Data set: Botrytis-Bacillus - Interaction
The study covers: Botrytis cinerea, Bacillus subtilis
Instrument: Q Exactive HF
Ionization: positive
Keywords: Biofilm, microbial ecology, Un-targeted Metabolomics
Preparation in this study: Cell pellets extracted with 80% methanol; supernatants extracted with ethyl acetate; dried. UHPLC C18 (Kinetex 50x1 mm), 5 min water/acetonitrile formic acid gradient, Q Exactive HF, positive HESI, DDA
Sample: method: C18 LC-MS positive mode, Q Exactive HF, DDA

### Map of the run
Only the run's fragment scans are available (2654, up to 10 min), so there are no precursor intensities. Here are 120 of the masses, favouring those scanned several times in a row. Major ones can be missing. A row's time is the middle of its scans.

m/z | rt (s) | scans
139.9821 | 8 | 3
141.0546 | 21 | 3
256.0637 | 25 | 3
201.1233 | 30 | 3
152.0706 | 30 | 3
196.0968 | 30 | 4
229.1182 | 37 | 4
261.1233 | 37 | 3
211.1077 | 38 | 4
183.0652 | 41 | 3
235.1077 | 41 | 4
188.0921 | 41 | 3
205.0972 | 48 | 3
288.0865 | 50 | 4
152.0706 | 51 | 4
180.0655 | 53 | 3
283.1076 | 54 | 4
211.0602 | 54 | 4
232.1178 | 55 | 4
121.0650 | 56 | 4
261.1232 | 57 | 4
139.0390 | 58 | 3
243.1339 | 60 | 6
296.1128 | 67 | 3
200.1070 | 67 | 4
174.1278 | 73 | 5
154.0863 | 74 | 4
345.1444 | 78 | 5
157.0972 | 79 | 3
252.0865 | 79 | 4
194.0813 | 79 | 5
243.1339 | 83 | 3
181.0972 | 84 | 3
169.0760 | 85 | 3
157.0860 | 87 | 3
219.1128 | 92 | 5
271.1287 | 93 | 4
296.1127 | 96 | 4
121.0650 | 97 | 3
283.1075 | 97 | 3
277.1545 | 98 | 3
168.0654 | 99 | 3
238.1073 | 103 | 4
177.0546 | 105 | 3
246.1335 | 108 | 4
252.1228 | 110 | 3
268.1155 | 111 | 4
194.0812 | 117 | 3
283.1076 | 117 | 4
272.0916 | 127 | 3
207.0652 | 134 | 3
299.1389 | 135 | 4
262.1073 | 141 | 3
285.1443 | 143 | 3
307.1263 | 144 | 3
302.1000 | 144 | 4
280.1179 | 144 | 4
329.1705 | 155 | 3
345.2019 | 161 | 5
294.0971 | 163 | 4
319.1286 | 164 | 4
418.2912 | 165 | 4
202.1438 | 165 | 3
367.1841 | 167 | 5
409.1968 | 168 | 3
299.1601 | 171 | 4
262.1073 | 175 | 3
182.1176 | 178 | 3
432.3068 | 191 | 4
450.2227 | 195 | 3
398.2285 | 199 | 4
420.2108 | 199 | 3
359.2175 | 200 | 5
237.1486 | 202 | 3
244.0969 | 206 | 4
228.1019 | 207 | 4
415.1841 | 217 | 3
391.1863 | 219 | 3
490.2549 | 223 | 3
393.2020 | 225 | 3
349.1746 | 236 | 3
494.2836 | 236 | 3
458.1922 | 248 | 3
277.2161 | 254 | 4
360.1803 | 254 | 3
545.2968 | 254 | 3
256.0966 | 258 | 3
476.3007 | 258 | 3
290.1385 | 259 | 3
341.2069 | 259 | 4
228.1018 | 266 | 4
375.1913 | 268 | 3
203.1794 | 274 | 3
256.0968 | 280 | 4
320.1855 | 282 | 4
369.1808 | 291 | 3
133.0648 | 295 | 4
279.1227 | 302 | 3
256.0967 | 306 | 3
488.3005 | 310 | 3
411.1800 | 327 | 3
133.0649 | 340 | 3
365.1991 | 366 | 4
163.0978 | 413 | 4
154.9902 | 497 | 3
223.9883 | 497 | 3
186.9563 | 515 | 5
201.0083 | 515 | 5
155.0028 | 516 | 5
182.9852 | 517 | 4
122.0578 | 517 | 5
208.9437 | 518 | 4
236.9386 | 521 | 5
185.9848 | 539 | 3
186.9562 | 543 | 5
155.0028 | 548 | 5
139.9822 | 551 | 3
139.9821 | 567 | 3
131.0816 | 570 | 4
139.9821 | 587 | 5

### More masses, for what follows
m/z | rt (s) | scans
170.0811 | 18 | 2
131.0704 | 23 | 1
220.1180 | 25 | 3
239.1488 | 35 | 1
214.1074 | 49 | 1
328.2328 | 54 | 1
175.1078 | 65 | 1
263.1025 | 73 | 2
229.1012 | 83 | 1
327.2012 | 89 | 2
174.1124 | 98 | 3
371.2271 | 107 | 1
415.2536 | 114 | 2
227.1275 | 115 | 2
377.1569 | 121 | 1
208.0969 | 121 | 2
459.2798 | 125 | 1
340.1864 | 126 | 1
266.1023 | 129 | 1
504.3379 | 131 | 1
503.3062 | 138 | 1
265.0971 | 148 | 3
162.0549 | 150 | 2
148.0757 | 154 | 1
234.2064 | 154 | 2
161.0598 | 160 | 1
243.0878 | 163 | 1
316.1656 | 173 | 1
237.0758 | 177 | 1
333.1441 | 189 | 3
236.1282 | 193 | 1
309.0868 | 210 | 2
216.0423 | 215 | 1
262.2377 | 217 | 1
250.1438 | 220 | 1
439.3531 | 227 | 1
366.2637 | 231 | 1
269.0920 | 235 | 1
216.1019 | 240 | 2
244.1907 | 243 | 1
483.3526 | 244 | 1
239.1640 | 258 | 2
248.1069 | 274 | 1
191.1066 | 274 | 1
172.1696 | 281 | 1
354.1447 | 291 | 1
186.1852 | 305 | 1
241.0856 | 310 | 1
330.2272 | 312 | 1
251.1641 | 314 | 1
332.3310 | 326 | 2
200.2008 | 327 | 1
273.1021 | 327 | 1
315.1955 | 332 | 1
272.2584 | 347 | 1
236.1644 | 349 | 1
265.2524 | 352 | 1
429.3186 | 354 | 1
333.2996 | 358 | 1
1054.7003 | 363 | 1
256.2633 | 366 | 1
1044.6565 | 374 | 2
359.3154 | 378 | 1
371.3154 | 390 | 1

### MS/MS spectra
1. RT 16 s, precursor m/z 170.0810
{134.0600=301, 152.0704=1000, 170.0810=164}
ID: Best structure, with high confidence: pyridoxine, Cc1ncc(CO)c(CO)c1O (C8H11NO3, [M+H]+). Estimated probability 0.91. Class: Pyridines and derivatives.
Assigned peaks:
  170.0810 = precursor
  152.0704 = C8H10NO2+ (H2O lost)
  134.0600 = C8H8NO+ (2 H2O lost)
Candidates for C8H11NO3 [M+H]+, with the chance of each:
  pyridoxine, Cc1ncc(CO)c(CO)c1O, p=91%
  none of these, p=9%

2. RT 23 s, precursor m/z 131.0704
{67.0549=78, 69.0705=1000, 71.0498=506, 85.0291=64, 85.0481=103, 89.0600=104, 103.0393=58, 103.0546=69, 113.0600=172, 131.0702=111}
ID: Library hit: Mevalolactone; C6H10O3; [M+H]+; CC1(O)CCOC(=O)C1. Belongs to Lactones.
Assigned peaks:
  131.0702 = precursor
  113.0600 = C6H9O2+ (H2O lost)
  103.0393 = C4H7O3+ (C2H4 lost)
  89.0600 = C4H9O2+ (C2H2O lost)
  85.0291 = C4H5O2+ (C2H6O lost)
  71.0498 = C4H7O+ (C2H4O2 lost)
  69.0705 = C5H9+ (CH2O3 lost)
  67.0549 = C5H7+ (CH2O2 + H2O lost)

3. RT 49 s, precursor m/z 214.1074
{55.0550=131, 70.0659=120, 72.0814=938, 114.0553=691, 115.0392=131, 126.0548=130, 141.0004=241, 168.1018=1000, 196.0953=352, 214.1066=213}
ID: Tentatively 3-oxo-C6-homoserine lactone, CCCC(=O)CC(=O)NC1CCOC1=O or a related isomer (C10H15NO4, [M+H]+). This scan alone may not settle the call. Estimated probability 0.68.
Assigned peaks:
  214.1066 = precursor
  168.1018 = C9H14NO2+ (CH2O2 lost)
  126.0548 = C6H8NO2+ (C4H8O2 lost)
  115.0392 = C5H7O3+ (C5H9NO lost)
  114.0553 = C5H8NO2+
  72.0814 = C4H10N+
  70.0659 = C4H8N+
  55.0550 = C4H7+
Candidates for C10H15NO4 [M+H]+, with the chance of each:
  3-oxo-C6-homoserine lactone, CCCC(=O)CC(=O)NC1CCOC1=O, p=47%
  C#CCCCC(=O)NC(C(=O)O)C(C)O (in silico), p=5%
  5-oxo-N-[(3S)-2-oxooxolan-3-yl]hexanamide, CC(=O)CCCC(=O)NC1CCOC1=O, p=5%
  4-methyl-3-oxo-N-[(3S)-2-oxooxolan-3-yl]pentanamide, CC(C)C(=O)CC(=O)NC1CCOC1=O, p=4%
  none of these, p=39%

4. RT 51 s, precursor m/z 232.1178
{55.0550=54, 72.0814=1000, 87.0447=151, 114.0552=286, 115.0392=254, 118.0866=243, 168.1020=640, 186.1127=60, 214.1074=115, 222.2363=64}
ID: Tentatively CC(C)C(NC(=O)CCCC(=O)O)C(=O)O or a related isomer (C10H17NO5, [M+H]+). Estimated probability 0.52. Class: Carboxylic acids and derivatives.
Assigned peaks:
  214.1074 = C10H16NO4+ (H2O lost)
  186.1127 = C9H16NO3+ (CH2O2 lost)
  168.1020 = C9H14NO2+ (CH2O2 + H2O lost)
  118.0866 = C5H12NO2+
  115.0392 = C5H7O3+
  114.0552 = C5H8NO2+
  87.0447 = C4H7O2+
  72.0814 = C4H10N+
  55.0550 = C4H7+
Candidates for C10H17NO5 [M+H]+, with the chance of each:
  CC(C)C(NC(=O)CCCC(=O)O)C(=O)O, p=38%
  none of these, p=62%

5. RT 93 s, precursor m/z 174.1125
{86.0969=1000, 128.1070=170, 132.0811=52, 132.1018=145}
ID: Tentatively N-acetyl-l-leucine, CC(=O)NC(CC(C)C)C(=O)O or a related isomer (C8H15NO3, [M+H]+). Estimated probability 0.62. Class: Carboxylic acids and derivatives.
Assigned peaks:
  132.1018 = C6H14NO2+ (C2H2O lost)
  128.1070 = C7H14NO+ (CH2O2 lost)
  86.0969 = C5H12N+ (C3H4O3 lost)

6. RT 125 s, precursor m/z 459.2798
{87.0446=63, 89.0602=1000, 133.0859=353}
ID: Best structure, with high confidence: decaethylene glycol, OCCOCCOCCOCCOCCOCCOCCOCCOCCOCCO (C20H42O11, [M+H]+). Estimated probability 0.91. Class: Organooxygen compounds.
Assigned peaks:
  133.0859 = C6H13O3+ from *CCOCCOCCO
  89.0602 = C4H9O2+ from *CCOCCO
  87.0446 = C4H7O2+
Candidates for C20H42O11 [M+H]+, with the chance of each:
  decaethylene glycol, OCCOCCOCCOCCOCCOCCOCCOCCOCCOCCO, p=91%
  none of these, p=9%

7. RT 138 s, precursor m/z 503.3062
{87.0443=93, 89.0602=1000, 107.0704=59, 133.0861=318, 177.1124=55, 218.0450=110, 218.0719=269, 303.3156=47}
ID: [M+H]+ of C22H46O12, probably undecaethylene glycol, OCCOCCOCCOCCOCCOCCOCCOCCOCCOCCOCCO. Estimated probability 0.83.
Assigned peaks:
  177.1124 = C8H17O4+ from *CCOCCOCCOCCO
  133.0861 = C6H13O3+ from *CCOCCOCCO
  107.0704 = C4H11O3+ from *OCCOCCO
  89.0602 = C4H9O2+ from *CCOCCO
  87.0443 = C4H7O2+
Candidates for C22H46O12 [M+H]+, with the chance of each:
  undecaethylene glycol, OCCOCCOCCOCCOCCOCCOCCOCCOCCOCCOCCO, p=83%
  none of these, p=17%

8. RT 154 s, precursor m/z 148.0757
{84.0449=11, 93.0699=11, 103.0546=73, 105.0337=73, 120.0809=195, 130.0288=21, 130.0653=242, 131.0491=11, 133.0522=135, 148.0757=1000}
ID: [M+H]+, C9H9NO, CC1C(O)=Nc2ccccc21, 3-methyl-2-oxindole [level 2] Could also be Cc1c(O)[nH]c2ccccc12.
Assigned peaks:
  148.0757 = precursor
  133.0522 = C8H7NO+•
  131.0491 = C9H7O+ (NH3 lost)
  130.0653 = C9H8N+ (H2O lost)
  120.0809 = C8H10N+ (CO lost)
  105.0337 = C7H5O+ (C2H5N lost)
  103.0546 = C8H7+ (CH3NO lost)

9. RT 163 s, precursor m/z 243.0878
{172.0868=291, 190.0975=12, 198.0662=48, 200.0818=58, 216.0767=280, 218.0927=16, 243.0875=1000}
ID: Level 2: lumichrome | C12H10N4O2 | [M+H]+ | Cc1cc2nc3nc(O)nc(O)c3nc2cc1C Isomers are not excluded.
Assigned peaks:
  243.0875 = precursor
  216.0767 = C11H10N3O2+ (HCN lost)
  200.0818 = C11H10N3O+ (HNCO lost)
  198.0662 = C11H8N3O+ (CH3NO lost)
  172.0868 = C10H10N3+ (C2HNO2 lost)

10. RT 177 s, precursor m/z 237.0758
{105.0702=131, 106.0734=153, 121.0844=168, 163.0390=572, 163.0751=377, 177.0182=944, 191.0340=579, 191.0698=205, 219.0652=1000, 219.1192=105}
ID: Tentatively Orthosporin, CC(O)Cc1cc2cc(O)cc(O)c2c(=O)o1 (C12H12O5, [M+H]+). Estimated probability 0.65. Class: Isocoumarins and derivatives.
Assigned peaks:
  219.0652 = C12H11O4+ (H2O lost)
  191.0698 = C11H11O3+ (CH2O2 lost)
  191.0340 = C10H7O4+ (C2H6O lost)
  177.0182 = C9H5O4+ (C3H8O lost)
  163.0751 = C10H11O2+ (C2H2O3 lost)
  163.0390 = C9H7O3+ (C3H6O2 lost)
  105.0702 = C8H9+
Candidates for C12H12O5 [M+H]+, with the chance of each:
  Orthosporin, CC(O)Cc1cc2cc(O)cc(O)c2c(=O)o1, p=65%
  none of these, p=35%

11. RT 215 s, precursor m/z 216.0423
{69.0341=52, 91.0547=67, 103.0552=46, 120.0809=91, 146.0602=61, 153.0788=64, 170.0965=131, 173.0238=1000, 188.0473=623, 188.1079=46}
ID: Tentatively N-(4-chloro-2,5-dimethoxyphenyl)formamide, COc1cc(NC=O)c(OC)cc1Cl or a related isomer (C9H10ClNO3, [M+H]+). Estimated probability 0.50. Class: Benzene and substituted derivatives.
Assigned peaks:
  188.0473 = C8H11ClNO2+ (CO lost)
  173.0238 = C7H8ClNO2+•
  146.0602 = C9H8NO+
  120.0809 = C8H10N+ (CHClO3 lost)
  103.0552 = C8H7+
  91.0547 = C7H7+
  69.0341 = C4H5O+
Candidates for C9H10ClNO3 [M+H]+, with the chance of each:
  N-(4-chloro-2,5-dimethoxyphenyl)formamide, COc1cc(NC=O)c(OC)cc1Cl, p=34%
  none of these, p=66%

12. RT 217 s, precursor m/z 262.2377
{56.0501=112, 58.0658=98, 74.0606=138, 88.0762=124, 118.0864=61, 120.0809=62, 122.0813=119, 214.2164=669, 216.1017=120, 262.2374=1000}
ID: Tentatively N,N-bis(2-hydroxyethyl)decan-1-amine oxide, CCCCCCCCCC[N+]([O-])(CCO)CCO or a related isomer (C14H31NO3, [M+H]+). Estimated probability 0.62.
Assigned peaks:
  262.2374 = precursor
  214.2164 = C13H28NO+ (CH4O2 lost)
  122.0813 = C4H12NO3+
  118.0864 = C5H12NO2+
  88.0762 = C4H10NO+
  74.0606 = C3H8NO+
  58.0658 = C3H8N+
  56.0501 = C3H6N+

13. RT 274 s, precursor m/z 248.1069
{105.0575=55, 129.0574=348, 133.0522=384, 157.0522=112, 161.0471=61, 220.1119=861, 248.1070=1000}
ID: Tentatively 2-phenyl-1-quinolin-4-ylethanone, O=C(Cc1ccccc1)c1ccnc2ccccc12 (C17H13NO, [M+H]+). Estimated probability 0.57.
Assigned peaks:
  248.1070 = precursor
  220.1119 = C16H14N+ (CO lost)
  157.0522 = C10H7NO+•
  133.0522 = C8H7NO+•
  129.0574 = C9H7N+•
Candidates for C17H13NO [M+H]+, with the chance of each:
  2-phenyl-1-quinolin-4-ylethanone, O=C(Cc1ccccc1)c1ccnc2ccccc12, p=57%
  none of these, p=43%

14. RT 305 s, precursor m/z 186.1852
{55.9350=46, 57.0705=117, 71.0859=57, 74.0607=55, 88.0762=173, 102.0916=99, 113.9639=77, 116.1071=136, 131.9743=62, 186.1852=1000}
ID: Tentatively undecanamide, CCCCCCCCCCC(N)=O or a related isomer (C11H23NO, [M+H]+). Estimated probability 0.69. Class: Fatty Acyls.
Assigned peaks:
  186.1852 = precursor
  116.1071 = C6H14NO+ (C5H10 lost)
  102.0916 = C5H12NO+ (C6H12 lost)
  88.0762 = C4H10NO+ (C7H14 lost)
  74.0607 = C3H8NO+
  71.0859 = C5H11+
  57.0705 = C4H9+

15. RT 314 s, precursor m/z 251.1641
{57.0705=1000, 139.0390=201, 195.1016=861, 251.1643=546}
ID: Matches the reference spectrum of 3,5-Di-Tert-Butyl-4-Hydroxybenzoic Acid. Formula C15H22O3, ion [M+H]+, structure CC(C)(C)c1cc(C(=O)O)cc(C(C)(C)C)c1O. Compound class: Benzenoids / Benzene and substituted derivatives.
Assigned peaks:
  251.1643 = precursor
  195.1016 = C11H15O3+ from *c1cc(C(=O)O)cc(C(C)(C)C)c1O
  139.0390 = C7H7O3+
  57.0705 = C4H9+ from *C(C)(C)C

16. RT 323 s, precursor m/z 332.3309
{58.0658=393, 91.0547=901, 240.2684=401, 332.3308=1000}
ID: Benzyl-dimethyl-tetradecylammonium, CCCCCCCCCCCCCC[N+](C)(C)Cc1ccccc1 or a close isomer (C23H42N, [M]+). Estimated probability 0.97. Class: Benzene and substituted derivatives.
Assigned peaks:
  332.3308 = precursor
  240.2684 = C16H34N+ (C7H8 lost)
  91.0547 = C7H7+
  58.0658 = C3H8N+

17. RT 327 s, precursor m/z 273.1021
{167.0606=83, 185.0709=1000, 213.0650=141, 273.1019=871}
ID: [M+H]+ of C18H12N2O, probably phenyl(9H-pyrido[3,4-b]indol-1-yl)methanone, O=C(c1ccccc1)c1nccc2c1[nH]c1ccccc12. Estimated probability 0.70.
Assigned peaks:
  273.1019 = precursor
  185.0709 = C11H9N2O+ (C7H4 lost)
  167.0606 = C11H7N2+ from *c1nccc2c1[nH]c1ccccc12
Candidates for C18H12N2O [M+H]+, with the chance of each:
  phenyl(9H-pyrido[3,4-b]indol-1-yl)methanone, O=C(c1ccccc1)c1nccc2c1[nH]c1ccccc12, p=70%
  none of these, p=30%

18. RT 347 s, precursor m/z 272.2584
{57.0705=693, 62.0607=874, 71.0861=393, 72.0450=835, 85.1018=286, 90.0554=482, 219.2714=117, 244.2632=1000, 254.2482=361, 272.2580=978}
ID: N-acylethanolamine; NAE 14:0; C16H33NO2; [M+H]+.
Assigned peaks:
  272.2580 = precursor
  254.2482 = C16H32NO+ (H2O lost)
  244.2632 = C15H34NO+ (CO lost)
  90.0554 = C3H8NO2+
  85.1018 = C6H13+
  72.0450 = C3H6NO+
  71.0861 = C5H11+
  62.0607 = C2H8NO+
  57.0705 = C4H9+

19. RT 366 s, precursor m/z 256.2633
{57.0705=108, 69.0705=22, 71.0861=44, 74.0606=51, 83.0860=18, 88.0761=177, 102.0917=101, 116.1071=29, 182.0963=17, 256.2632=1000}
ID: Likely Palmitamide, CCCCCCCCCCCCCCCC(N)=O or a close isomer (C16H33NO, [M+H]+). Estimated probability 0.88. Class: Fatty Acyls.
Assigned peaks:
  256.2632 = precursor
  116.1071 = C6H14NO+
  102.0917 = C5H12NO+
  88.0761 = C4H10NO+
  83.0860 = C6H11+
  74.0606 = C3H8NO+
  71.0861 = C5H11+
  69.0705 = C5H9+
  57.0705 = C4H9+

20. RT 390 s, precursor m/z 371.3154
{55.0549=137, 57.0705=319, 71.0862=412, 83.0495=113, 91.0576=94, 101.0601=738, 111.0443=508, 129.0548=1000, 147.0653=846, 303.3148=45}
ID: Neutral formula C22H42O4 ([M+H]+); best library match Di(2-ethylhexyl) adipate, SMILES C(OC(=O)CCCCC(=O)OCC(CC)CCCC)C(CC)CCCC.
Assigned peaks:
  147.0653 = C6H11O4+
  129.0548 = C6H9O3+
  111.0443 = C6H7O2+
  101.0601 = C5H9O2+
  83.0495 = C5H7O+
  71.0862 = C5H11+
  57.0705 = C4H9+ from *CCCC
  55.0549 = C4H7+

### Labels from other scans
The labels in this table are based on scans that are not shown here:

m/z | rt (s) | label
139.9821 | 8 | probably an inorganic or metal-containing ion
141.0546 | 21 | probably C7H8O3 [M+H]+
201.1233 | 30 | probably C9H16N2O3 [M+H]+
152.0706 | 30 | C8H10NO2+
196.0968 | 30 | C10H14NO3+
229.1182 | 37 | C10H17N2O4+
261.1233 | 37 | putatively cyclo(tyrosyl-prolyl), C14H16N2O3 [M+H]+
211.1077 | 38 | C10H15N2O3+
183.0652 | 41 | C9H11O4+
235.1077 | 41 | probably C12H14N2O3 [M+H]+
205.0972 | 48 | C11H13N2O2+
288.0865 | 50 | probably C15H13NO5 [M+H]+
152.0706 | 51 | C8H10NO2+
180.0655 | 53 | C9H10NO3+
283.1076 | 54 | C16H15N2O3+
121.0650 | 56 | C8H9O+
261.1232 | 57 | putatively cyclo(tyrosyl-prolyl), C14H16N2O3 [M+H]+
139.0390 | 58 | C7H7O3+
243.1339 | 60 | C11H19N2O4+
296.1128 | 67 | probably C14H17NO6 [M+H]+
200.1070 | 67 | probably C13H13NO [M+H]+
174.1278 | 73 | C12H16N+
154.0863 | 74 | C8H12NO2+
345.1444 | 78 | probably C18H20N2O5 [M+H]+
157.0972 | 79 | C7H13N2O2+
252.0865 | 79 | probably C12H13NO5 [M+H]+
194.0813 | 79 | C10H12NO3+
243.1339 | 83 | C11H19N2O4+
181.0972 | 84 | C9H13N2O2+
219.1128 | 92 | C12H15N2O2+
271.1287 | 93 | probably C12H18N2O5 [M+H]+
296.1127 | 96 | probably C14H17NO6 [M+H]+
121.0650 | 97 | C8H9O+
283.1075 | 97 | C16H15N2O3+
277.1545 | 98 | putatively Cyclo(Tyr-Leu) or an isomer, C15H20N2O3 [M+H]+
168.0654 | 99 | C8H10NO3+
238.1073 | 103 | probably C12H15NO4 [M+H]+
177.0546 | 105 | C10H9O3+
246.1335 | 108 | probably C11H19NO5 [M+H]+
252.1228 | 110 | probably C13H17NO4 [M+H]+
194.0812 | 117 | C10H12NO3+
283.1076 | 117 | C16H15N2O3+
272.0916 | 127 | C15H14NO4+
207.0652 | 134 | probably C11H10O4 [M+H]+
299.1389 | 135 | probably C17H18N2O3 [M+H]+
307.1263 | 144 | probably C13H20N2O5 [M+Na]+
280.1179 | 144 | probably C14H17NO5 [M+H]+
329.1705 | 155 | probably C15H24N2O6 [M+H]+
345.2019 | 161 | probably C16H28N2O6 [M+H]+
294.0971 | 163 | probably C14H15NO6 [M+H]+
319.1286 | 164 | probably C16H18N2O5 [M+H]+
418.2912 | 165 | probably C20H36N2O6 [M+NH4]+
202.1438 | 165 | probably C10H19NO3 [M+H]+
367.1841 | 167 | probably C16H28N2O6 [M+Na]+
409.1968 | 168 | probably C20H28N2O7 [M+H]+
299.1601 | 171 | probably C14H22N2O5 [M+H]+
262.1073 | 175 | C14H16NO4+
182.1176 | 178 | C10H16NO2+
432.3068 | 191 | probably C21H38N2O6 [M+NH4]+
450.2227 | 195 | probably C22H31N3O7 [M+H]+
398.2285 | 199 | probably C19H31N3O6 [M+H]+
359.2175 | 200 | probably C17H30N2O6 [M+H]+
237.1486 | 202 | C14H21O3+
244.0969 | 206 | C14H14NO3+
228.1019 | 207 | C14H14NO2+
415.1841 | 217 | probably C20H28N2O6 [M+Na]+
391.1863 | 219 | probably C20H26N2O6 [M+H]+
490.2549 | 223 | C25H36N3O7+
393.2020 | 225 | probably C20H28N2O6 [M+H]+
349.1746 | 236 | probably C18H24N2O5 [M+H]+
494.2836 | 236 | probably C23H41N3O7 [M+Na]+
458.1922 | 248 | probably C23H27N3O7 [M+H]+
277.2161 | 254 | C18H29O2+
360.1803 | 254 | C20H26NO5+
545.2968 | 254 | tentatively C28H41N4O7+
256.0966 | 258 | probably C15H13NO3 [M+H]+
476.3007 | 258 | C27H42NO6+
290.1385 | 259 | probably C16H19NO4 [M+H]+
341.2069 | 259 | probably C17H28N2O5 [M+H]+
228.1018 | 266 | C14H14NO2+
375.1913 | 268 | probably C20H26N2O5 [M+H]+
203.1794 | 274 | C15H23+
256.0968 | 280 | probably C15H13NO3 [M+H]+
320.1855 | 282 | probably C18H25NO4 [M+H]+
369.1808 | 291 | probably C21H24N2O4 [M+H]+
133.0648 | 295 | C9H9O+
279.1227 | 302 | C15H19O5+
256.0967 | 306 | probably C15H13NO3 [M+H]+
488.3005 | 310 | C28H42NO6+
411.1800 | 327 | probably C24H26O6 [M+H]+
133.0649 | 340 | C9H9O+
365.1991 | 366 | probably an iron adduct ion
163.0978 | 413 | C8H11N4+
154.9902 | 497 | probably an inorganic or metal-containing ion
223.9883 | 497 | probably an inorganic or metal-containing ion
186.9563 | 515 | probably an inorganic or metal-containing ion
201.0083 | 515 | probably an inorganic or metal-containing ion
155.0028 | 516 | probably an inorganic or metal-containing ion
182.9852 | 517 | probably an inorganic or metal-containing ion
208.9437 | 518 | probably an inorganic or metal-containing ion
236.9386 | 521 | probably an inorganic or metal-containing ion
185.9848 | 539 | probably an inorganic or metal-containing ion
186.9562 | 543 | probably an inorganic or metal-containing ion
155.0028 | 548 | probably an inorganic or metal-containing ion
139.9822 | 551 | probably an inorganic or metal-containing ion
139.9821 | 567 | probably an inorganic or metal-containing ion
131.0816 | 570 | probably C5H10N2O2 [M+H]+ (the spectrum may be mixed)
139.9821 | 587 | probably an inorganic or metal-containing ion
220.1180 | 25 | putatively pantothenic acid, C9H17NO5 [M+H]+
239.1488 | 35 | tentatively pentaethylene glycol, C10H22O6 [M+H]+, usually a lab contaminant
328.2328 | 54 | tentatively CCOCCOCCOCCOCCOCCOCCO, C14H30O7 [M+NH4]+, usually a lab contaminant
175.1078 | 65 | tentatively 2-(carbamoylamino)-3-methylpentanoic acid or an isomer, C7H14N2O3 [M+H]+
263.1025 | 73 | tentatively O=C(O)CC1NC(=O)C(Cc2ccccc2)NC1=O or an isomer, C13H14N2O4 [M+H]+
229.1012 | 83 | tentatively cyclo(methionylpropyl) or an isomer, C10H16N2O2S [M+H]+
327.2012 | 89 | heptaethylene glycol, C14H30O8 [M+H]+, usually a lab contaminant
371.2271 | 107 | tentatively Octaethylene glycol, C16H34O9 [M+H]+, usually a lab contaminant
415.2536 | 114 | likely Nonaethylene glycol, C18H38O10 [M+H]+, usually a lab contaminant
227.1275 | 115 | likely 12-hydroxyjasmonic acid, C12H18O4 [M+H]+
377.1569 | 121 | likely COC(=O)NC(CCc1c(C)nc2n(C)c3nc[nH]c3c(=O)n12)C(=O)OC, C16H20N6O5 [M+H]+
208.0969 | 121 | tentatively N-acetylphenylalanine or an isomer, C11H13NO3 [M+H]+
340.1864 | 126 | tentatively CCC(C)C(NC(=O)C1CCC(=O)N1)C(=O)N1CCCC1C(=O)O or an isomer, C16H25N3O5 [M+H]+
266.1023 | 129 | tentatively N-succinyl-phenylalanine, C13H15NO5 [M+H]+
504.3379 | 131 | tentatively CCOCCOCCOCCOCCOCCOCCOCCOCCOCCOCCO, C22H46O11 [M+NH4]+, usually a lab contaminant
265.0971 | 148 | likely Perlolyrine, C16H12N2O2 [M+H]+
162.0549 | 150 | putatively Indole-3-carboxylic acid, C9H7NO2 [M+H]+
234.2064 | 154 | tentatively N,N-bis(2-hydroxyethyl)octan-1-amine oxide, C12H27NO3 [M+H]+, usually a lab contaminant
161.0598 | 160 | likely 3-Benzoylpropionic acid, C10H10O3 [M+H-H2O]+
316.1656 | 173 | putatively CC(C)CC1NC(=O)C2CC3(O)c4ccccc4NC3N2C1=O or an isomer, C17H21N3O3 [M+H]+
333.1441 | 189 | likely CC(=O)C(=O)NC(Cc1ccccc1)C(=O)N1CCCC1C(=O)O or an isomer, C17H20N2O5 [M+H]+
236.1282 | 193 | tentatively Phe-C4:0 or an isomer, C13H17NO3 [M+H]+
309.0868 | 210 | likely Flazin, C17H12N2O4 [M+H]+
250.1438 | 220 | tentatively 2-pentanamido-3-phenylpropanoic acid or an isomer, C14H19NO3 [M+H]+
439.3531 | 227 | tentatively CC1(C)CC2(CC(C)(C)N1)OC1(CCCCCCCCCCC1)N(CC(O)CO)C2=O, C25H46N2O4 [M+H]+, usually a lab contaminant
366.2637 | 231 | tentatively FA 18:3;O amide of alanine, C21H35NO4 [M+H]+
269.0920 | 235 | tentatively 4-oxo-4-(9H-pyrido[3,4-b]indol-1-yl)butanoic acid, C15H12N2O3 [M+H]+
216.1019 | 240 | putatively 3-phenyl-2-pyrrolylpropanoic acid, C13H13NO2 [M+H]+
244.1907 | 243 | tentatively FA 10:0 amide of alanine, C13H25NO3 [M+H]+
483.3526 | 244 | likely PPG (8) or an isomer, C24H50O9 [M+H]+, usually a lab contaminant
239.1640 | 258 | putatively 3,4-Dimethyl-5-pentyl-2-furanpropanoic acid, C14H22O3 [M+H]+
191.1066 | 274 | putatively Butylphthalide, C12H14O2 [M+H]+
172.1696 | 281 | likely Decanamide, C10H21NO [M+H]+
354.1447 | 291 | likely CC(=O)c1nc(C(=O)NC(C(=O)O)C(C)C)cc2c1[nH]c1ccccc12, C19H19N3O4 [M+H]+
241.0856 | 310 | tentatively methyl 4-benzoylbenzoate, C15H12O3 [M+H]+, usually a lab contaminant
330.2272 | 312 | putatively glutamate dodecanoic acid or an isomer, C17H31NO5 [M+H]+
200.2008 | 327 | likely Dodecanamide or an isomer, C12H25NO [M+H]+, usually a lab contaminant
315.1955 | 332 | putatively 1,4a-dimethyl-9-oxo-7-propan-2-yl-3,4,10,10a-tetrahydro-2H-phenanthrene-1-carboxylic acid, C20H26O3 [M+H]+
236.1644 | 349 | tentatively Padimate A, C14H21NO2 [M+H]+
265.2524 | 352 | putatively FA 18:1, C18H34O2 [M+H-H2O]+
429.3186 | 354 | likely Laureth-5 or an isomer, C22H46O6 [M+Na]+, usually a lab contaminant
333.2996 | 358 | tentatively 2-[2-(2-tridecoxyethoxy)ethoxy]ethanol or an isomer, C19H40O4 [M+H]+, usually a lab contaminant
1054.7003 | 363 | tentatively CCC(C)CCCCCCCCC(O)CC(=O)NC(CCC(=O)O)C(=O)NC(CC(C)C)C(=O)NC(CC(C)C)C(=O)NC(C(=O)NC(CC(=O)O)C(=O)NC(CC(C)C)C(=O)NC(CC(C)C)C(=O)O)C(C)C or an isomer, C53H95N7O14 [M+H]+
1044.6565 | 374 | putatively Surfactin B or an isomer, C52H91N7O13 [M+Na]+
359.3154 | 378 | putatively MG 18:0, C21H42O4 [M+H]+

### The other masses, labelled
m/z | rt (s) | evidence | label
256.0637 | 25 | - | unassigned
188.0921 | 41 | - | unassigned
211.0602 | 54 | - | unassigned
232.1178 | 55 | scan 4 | tentatively CC(C)C(NC(=O)CCCC(=O)O)C(=O)O or an isomer, C10H17NO5 [M+H]+
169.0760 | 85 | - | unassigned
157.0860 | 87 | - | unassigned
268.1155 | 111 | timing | probably [M+Na]+ of the molecule that gives 246.1335 (C11H19NO5)
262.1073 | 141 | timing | probably [M+H-H2O]+ of the molecule that gives 280.1179 (C14H17NO5)
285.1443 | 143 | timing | probably [M+H]+ of the molecule that gives 307.1263 (C13H20N2O5)
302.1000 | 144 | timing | probably [M+Na]+ of the molecule that gives 280.1179 (C14H17NO5)
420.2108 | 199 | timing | probably [M+Na]+ of the molecule that gives 398.2285 (C19H31N3O6)
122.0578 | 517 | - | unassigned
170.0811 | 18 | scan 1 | pyridoxine, C8H11NO3 [M+H]+
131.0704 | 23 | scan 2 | putatively Mevalolactone, C6H10O3 [M+H]+
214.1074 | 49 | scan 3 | tentatively 3-oxo-C6-homoserine lactone or an isomer, C10H15NO4 [M+H]+
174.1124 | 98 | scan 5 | tentatively N-acetyl-l-leucine or an isomer, C8H15NO3 [M+H]+
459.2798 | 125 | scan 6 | decaethylene glycol, C20H42O11 [M+H]+, usually a lab contaminant
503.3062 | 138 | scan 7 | likely undecaethylene glycol, C22H46O12 [M+H]+, usually a lab contaminant
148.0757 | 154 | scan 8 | putatively 3-methyl-2-oxindole or an isomer, C9H9NO [M+H]+
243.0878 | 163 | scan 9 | putatively lumichrome, C12H10N4O2 [M+H]+
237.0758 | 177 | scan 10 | tentatively Orthosporin, C12H12O5 [M+H]+
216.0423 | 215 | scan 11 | tentatively N-(4-chloro-2,5-dimethoxyphenyl)formamide or an isomer, C9H10ClNO3 [M+H]+
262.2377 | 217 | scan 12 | tentatively N,N-bis(2-hydroxyethyl)decan-1-amine oxide or an isomer, C14H31NO3 [M+H]+, usually a lab contaminant
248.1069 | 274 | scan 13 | tentatively 2-phenyl-1-quinolin-4-ylethanone, C17H13NO [M+H]+
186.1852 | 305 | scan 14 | tentatively undecanamide or an isomer, C11H23NO [M+H]+
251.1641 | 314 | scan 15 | putatively 3,5-Di-Tert-Butyl-4-Hydroxybenzoic Acid, C15H22O3 [M+H]+, usually a lab contaminant
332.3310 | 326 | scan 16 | Benzyl-dimethyl-tetradecylammonium or an isomer, C23H42N [M]+, usually a lab contaminant
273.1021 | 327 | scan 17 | likely phenyl(9H-pyrido[3,4-b]indol-1-yl)methanone, C18H12N2O [M+H]+
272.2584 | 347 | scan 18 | NAE 14:0, C16H33NO2 [M+H]+
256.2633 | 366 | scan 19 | likely Palmitamide or an isomer, C16H33NO [M+H]+, usually a lab contaminant
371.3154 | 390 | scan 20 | putatively Di(2-ethylhexyl) adipate, C22H42O4 [M+H]+, usually a lab contaminant

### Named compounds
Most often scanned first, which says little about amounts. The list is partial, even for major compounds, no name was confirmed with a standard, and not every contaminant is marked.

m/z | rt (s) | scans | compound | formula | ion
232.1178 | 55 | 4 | tentatively CC(C)C(NC(=O)CCCC(=O)O)C(=O)O or an isomer | C10H17NO5 | [M+H]+
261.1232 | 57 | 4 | putatively cyclo(tyrosyl-prolyl) | C14H16N2O3 | [M+H]+
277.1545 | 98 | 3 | putatively Cyclo(Tyr-Leu) or an isomer | C15H20N2O3 | [M+H]+
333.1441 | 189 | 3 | likely CC(=O)C(=O)NC(Cc1ccccc1)C(=O)N1CCCC1C(=O)O or an isomer | C17H20N2O5 | [M+H]+
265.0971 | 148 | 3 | likely Perlolyrine | C16H12N2O2 | [M+H]+
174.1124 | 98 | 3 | tentatively N-acetyl-l-leucine or an isomer | C8H15NO3 | [M+H]+
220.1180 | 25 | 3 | putatively pantothenic acid | C9H17NO5 | [M+H]+
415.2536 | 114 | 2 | likely Nonaethylene glycol, usually a lab contaminant | C18H38O10 | [M+H]+
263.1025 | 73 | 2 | tentatively O=C(O)CC1NC(=O)C(Cc2ccccc2)NC1=O or an isomer | C13H14N2O4 | [M+H]+
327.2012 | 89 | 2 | heptaethylene glycol, usually a lab contaminant | C14H30O8 | [M+H]+
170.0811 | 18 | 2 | pyridoxine | C8H11NO3 | [M+H]+
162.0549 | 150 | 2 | putatively Indole-3-carboxylic acid | C9H7NO2 | [M+H]+
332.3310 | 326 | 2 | Benzyl-dimethyl-tetradecylammonium or an isomer, usually a lab contaminant | C23H42N | [M]+
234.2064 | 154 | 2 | tentatively N,N-bis(2-hydroxyethyl)octan-1-amine oxide, usually a lab contaminant | C12H27NO3 | [M+H]+
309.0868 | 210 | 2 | likely Flazin | C17H12N2O4 | [M+H]+
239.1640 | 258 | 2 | putatively 3,4-Dimethyl-5-pentyl-2-furanpropanoic acid | C14H22O3 | [M+H]+
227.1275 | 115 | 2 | likely 12-hydroxyjasmonic acid | C12H18O4 | [M+H]+
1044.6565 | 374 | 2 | putatively Surfactin B or an isomer | C52H91N7O13 | [M+Na]+
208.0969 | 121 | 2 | tentatively N-acetylphenylalanine or an isomer | C11H13NO3 | [M+H]+
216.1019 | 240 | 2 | putatively 3-phenyl-2-pyrrolylpropanoic acid | C13H13NO2 | [M+H]+
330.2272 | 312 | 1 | putatively glutamate dodecanoic acid or an isomer | C17H31NO5 | [M+H]+
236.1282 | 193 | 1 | tentatively Phe-C4:0 or an isomer | C13H17NO3 | [M+H]+
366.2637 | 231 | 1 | tentatively FA 18:3;O amide of alanine | C21H35NO4 | [M+H]+
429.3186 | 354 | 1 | likely Laureth-5 or an isomer, usually a lab contaminant | C22H46O6 | [M+Na]+
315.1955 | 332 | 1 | putatively 1,4a-dimethyl-9-oxo-7-propan-2-yl-3,4,10,10a-tetrahydro-2H-phenanthrene-1-carboxylic acid | C20H26O3 | [M+H]+
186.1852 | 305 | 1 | tentatively undecanamide or an isomer | C11H23NO | [M+H]+
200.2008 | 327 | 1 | likely Dodecanamide or an isomer, usually a lab contaminant | C12H25NO | [M+H]+
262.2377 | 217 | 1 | tentatively N,N-bis(2-hydroxyethyl)decan-1-amine oxide or an isomer, usually a lab contaminant | C14H31NO3 | [M+H]+
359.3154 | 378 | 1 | putatively MG 18:0 | C21H42O4 | [M+H]+
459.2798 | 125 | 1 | decaethylene glycol, usually a lab contaminant | C20H42O11 | [M+H]+
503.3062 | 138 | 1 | likely undecaethylene glycol, usually a lab contaminant | C22H46O12 | [M+H]+
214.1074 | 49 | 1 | tentatively 3-oxo-C6-homoserine lactone or an isomer | C10H15NO4 | [M+H]+
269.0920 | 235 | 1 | tentatively 4-oxo-4-(9H-pyrido[3,4-b]indol-1-yl)butanoic acid | C15H12N2O3 | [M+H]+
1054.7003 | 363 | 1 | tentatively CCC(C)CCCCCCCCC(O)CC(=O)NC(CCC(=O)O)C(=O)NC(CC(C)C)C(=O)NC(CC(C)C)C(=O)NC(C(=O)NC(CC(=O)O)C(=O)NC(CC(C)C)C(=O)NC(CC(C)C)C(=O)O)C(C)C or an isomer | C53H95N7O14 | [M+H]+
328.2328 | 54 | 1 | tentatively CCOCCOCCOCCOCCOCCOCCO, usually a lab contaminant | C14H30O7 | [M+NH4]+
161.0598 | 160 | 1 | likely 3-Benzoylpropionic acid | C10H10O3 | [M+H-H2O]+
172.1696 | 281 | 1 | likely Decanamide | C10H21NO | [M+H]+
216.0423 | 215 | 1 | tentatively N-(4-chloro-2,5-dimethoxyphenyl)formamide or an isomer | C9H10ClNO3 | [M+H]+
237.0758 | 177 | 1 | tentatively Orthosporin | C12H12O5 | [M+H]+
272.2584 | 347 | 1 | NAE 14:0 | C16H33NO2 | [M+H]+
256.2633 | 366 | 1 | likely Palmitamide or an isomer, usually a lab contaminant | C16H33NO | [M+H]+
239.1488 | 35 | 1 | tentatively pentaethylene glycol, usually a lab contaminant | C10H22O6 | [M+H]+
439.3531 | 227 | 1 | tentatively CC1(C)CC2(CC(C)(C)N1)OC1(CCCCCCCCCCC1)N(CC(O)CO)C2=O, usually a lab contaminant | C25H46N2O4 | [M+H]+
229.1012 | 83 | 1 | tentatively cyclo(methionylpropyl) or an isomer | C10H16N2O2S | [M+H]+
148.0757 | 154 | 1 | putatively 3-methyl-2-oxindole or an isomer | C9H9NO | [M+H]+
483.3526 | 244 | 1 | likely PPG (8) or an isomer, usually a lab contaminant | C24H50O9 | [M+H]+
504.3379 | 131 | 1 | tentatively CCOCCOCCOCCOCCOCCOCCOCCOCCOCCOCCO, usually a lab contaminant | C22H46O11 | [M+NH4]+
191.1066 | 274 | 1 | putatively Butylphthalide | C12H14O2 | [M+H]+
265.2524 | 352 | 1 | putatively FA 18:1 | C18H34O2 | [M+H-H2O]+
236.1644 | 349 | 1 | tentatively Padimate A | C14H21NO2 | [M+H]+
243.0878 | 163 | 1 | putatively lumichrome | C12H10N4O2 | [M+H]+
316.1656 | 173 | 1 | putatively CC(C)CC1NC(=O)C2CC3(O)c4ccccc4NC3N2C1=O or an isomer | C17H21N3O3 | [M+H]+
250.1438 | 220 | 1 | tentatively 2-pentanamido-3-phenylpropanoic acid or an isomer | C14H19NO3 | [M+H]+
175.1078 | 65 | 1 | tentatively 2-(carbamoylamino)-3-methylpentanoic acid or an isomer | C7H14N2O3 | [M+H]+
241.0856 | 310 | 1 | tentatively methyl 4-benzoylbenzoate, usually a lab contaminant | C15H12O3 | [M+H]+
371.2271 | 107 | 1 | tentatively Octaethylene glycol, usually a lab contaminant | C16H34O9 | [M+H]+
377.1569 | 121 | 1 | likely COC(=O)NC(CCc1c(C)nc2n(C)c3nc[nH]c3c(=O)n12)C(=O)OC | C16H20N6O5 | [M+H]+
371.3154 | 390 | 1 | putatively Di(2-ethylhexyl) adipate, usually a lab contaminant | C22H42O4 | [M+H]+
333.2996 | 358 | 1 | tentatively 2-[2-(2-tridecoxyethoxy)ethoxy]ethanol or an isomer, usually a lab contaminant | C19H40O4 | [M+H]+
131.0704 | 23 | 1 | putatively Mevalolactone | C6H10O3 | [M+H]+
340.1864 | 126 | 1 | tentatively CCC(C)C(NC(=O)C1CCC(=O)N1)C(=O)N1CCCC1C(=O)O or an isomer | C16H25N3O5 | [M+H]+
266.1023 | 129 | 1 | tentatively N-succinyl-phenylalanine | C13H15NO5 | [M+H]+
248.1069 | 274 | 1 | tentatively 2-phenyl-1-quinolin-4-ylethanone | C17H13NO | [M+H]+
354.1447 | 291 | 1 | likely CC(=O)c1nc(C(=O)NC(C(=O)O)C(C)C)cc2c1[nH]c1ccccc12 | C19H19N3O4 | [M+H]+
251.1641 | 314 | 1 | putatively 3,5-Di-Tert-Butyl-4-Hydroxybenzoic Acid, usually a lab contaminant | C15H22O3 | [M+H]+
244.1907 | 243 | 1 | tentatively FA 10:0 amide of alanine | C13H25NO3 | [M+H]+
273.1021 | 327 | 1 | likely phenyl(9H-pyrido[3,4-b]indol-1-yl)methanone | C18H12N2O | [M+H]+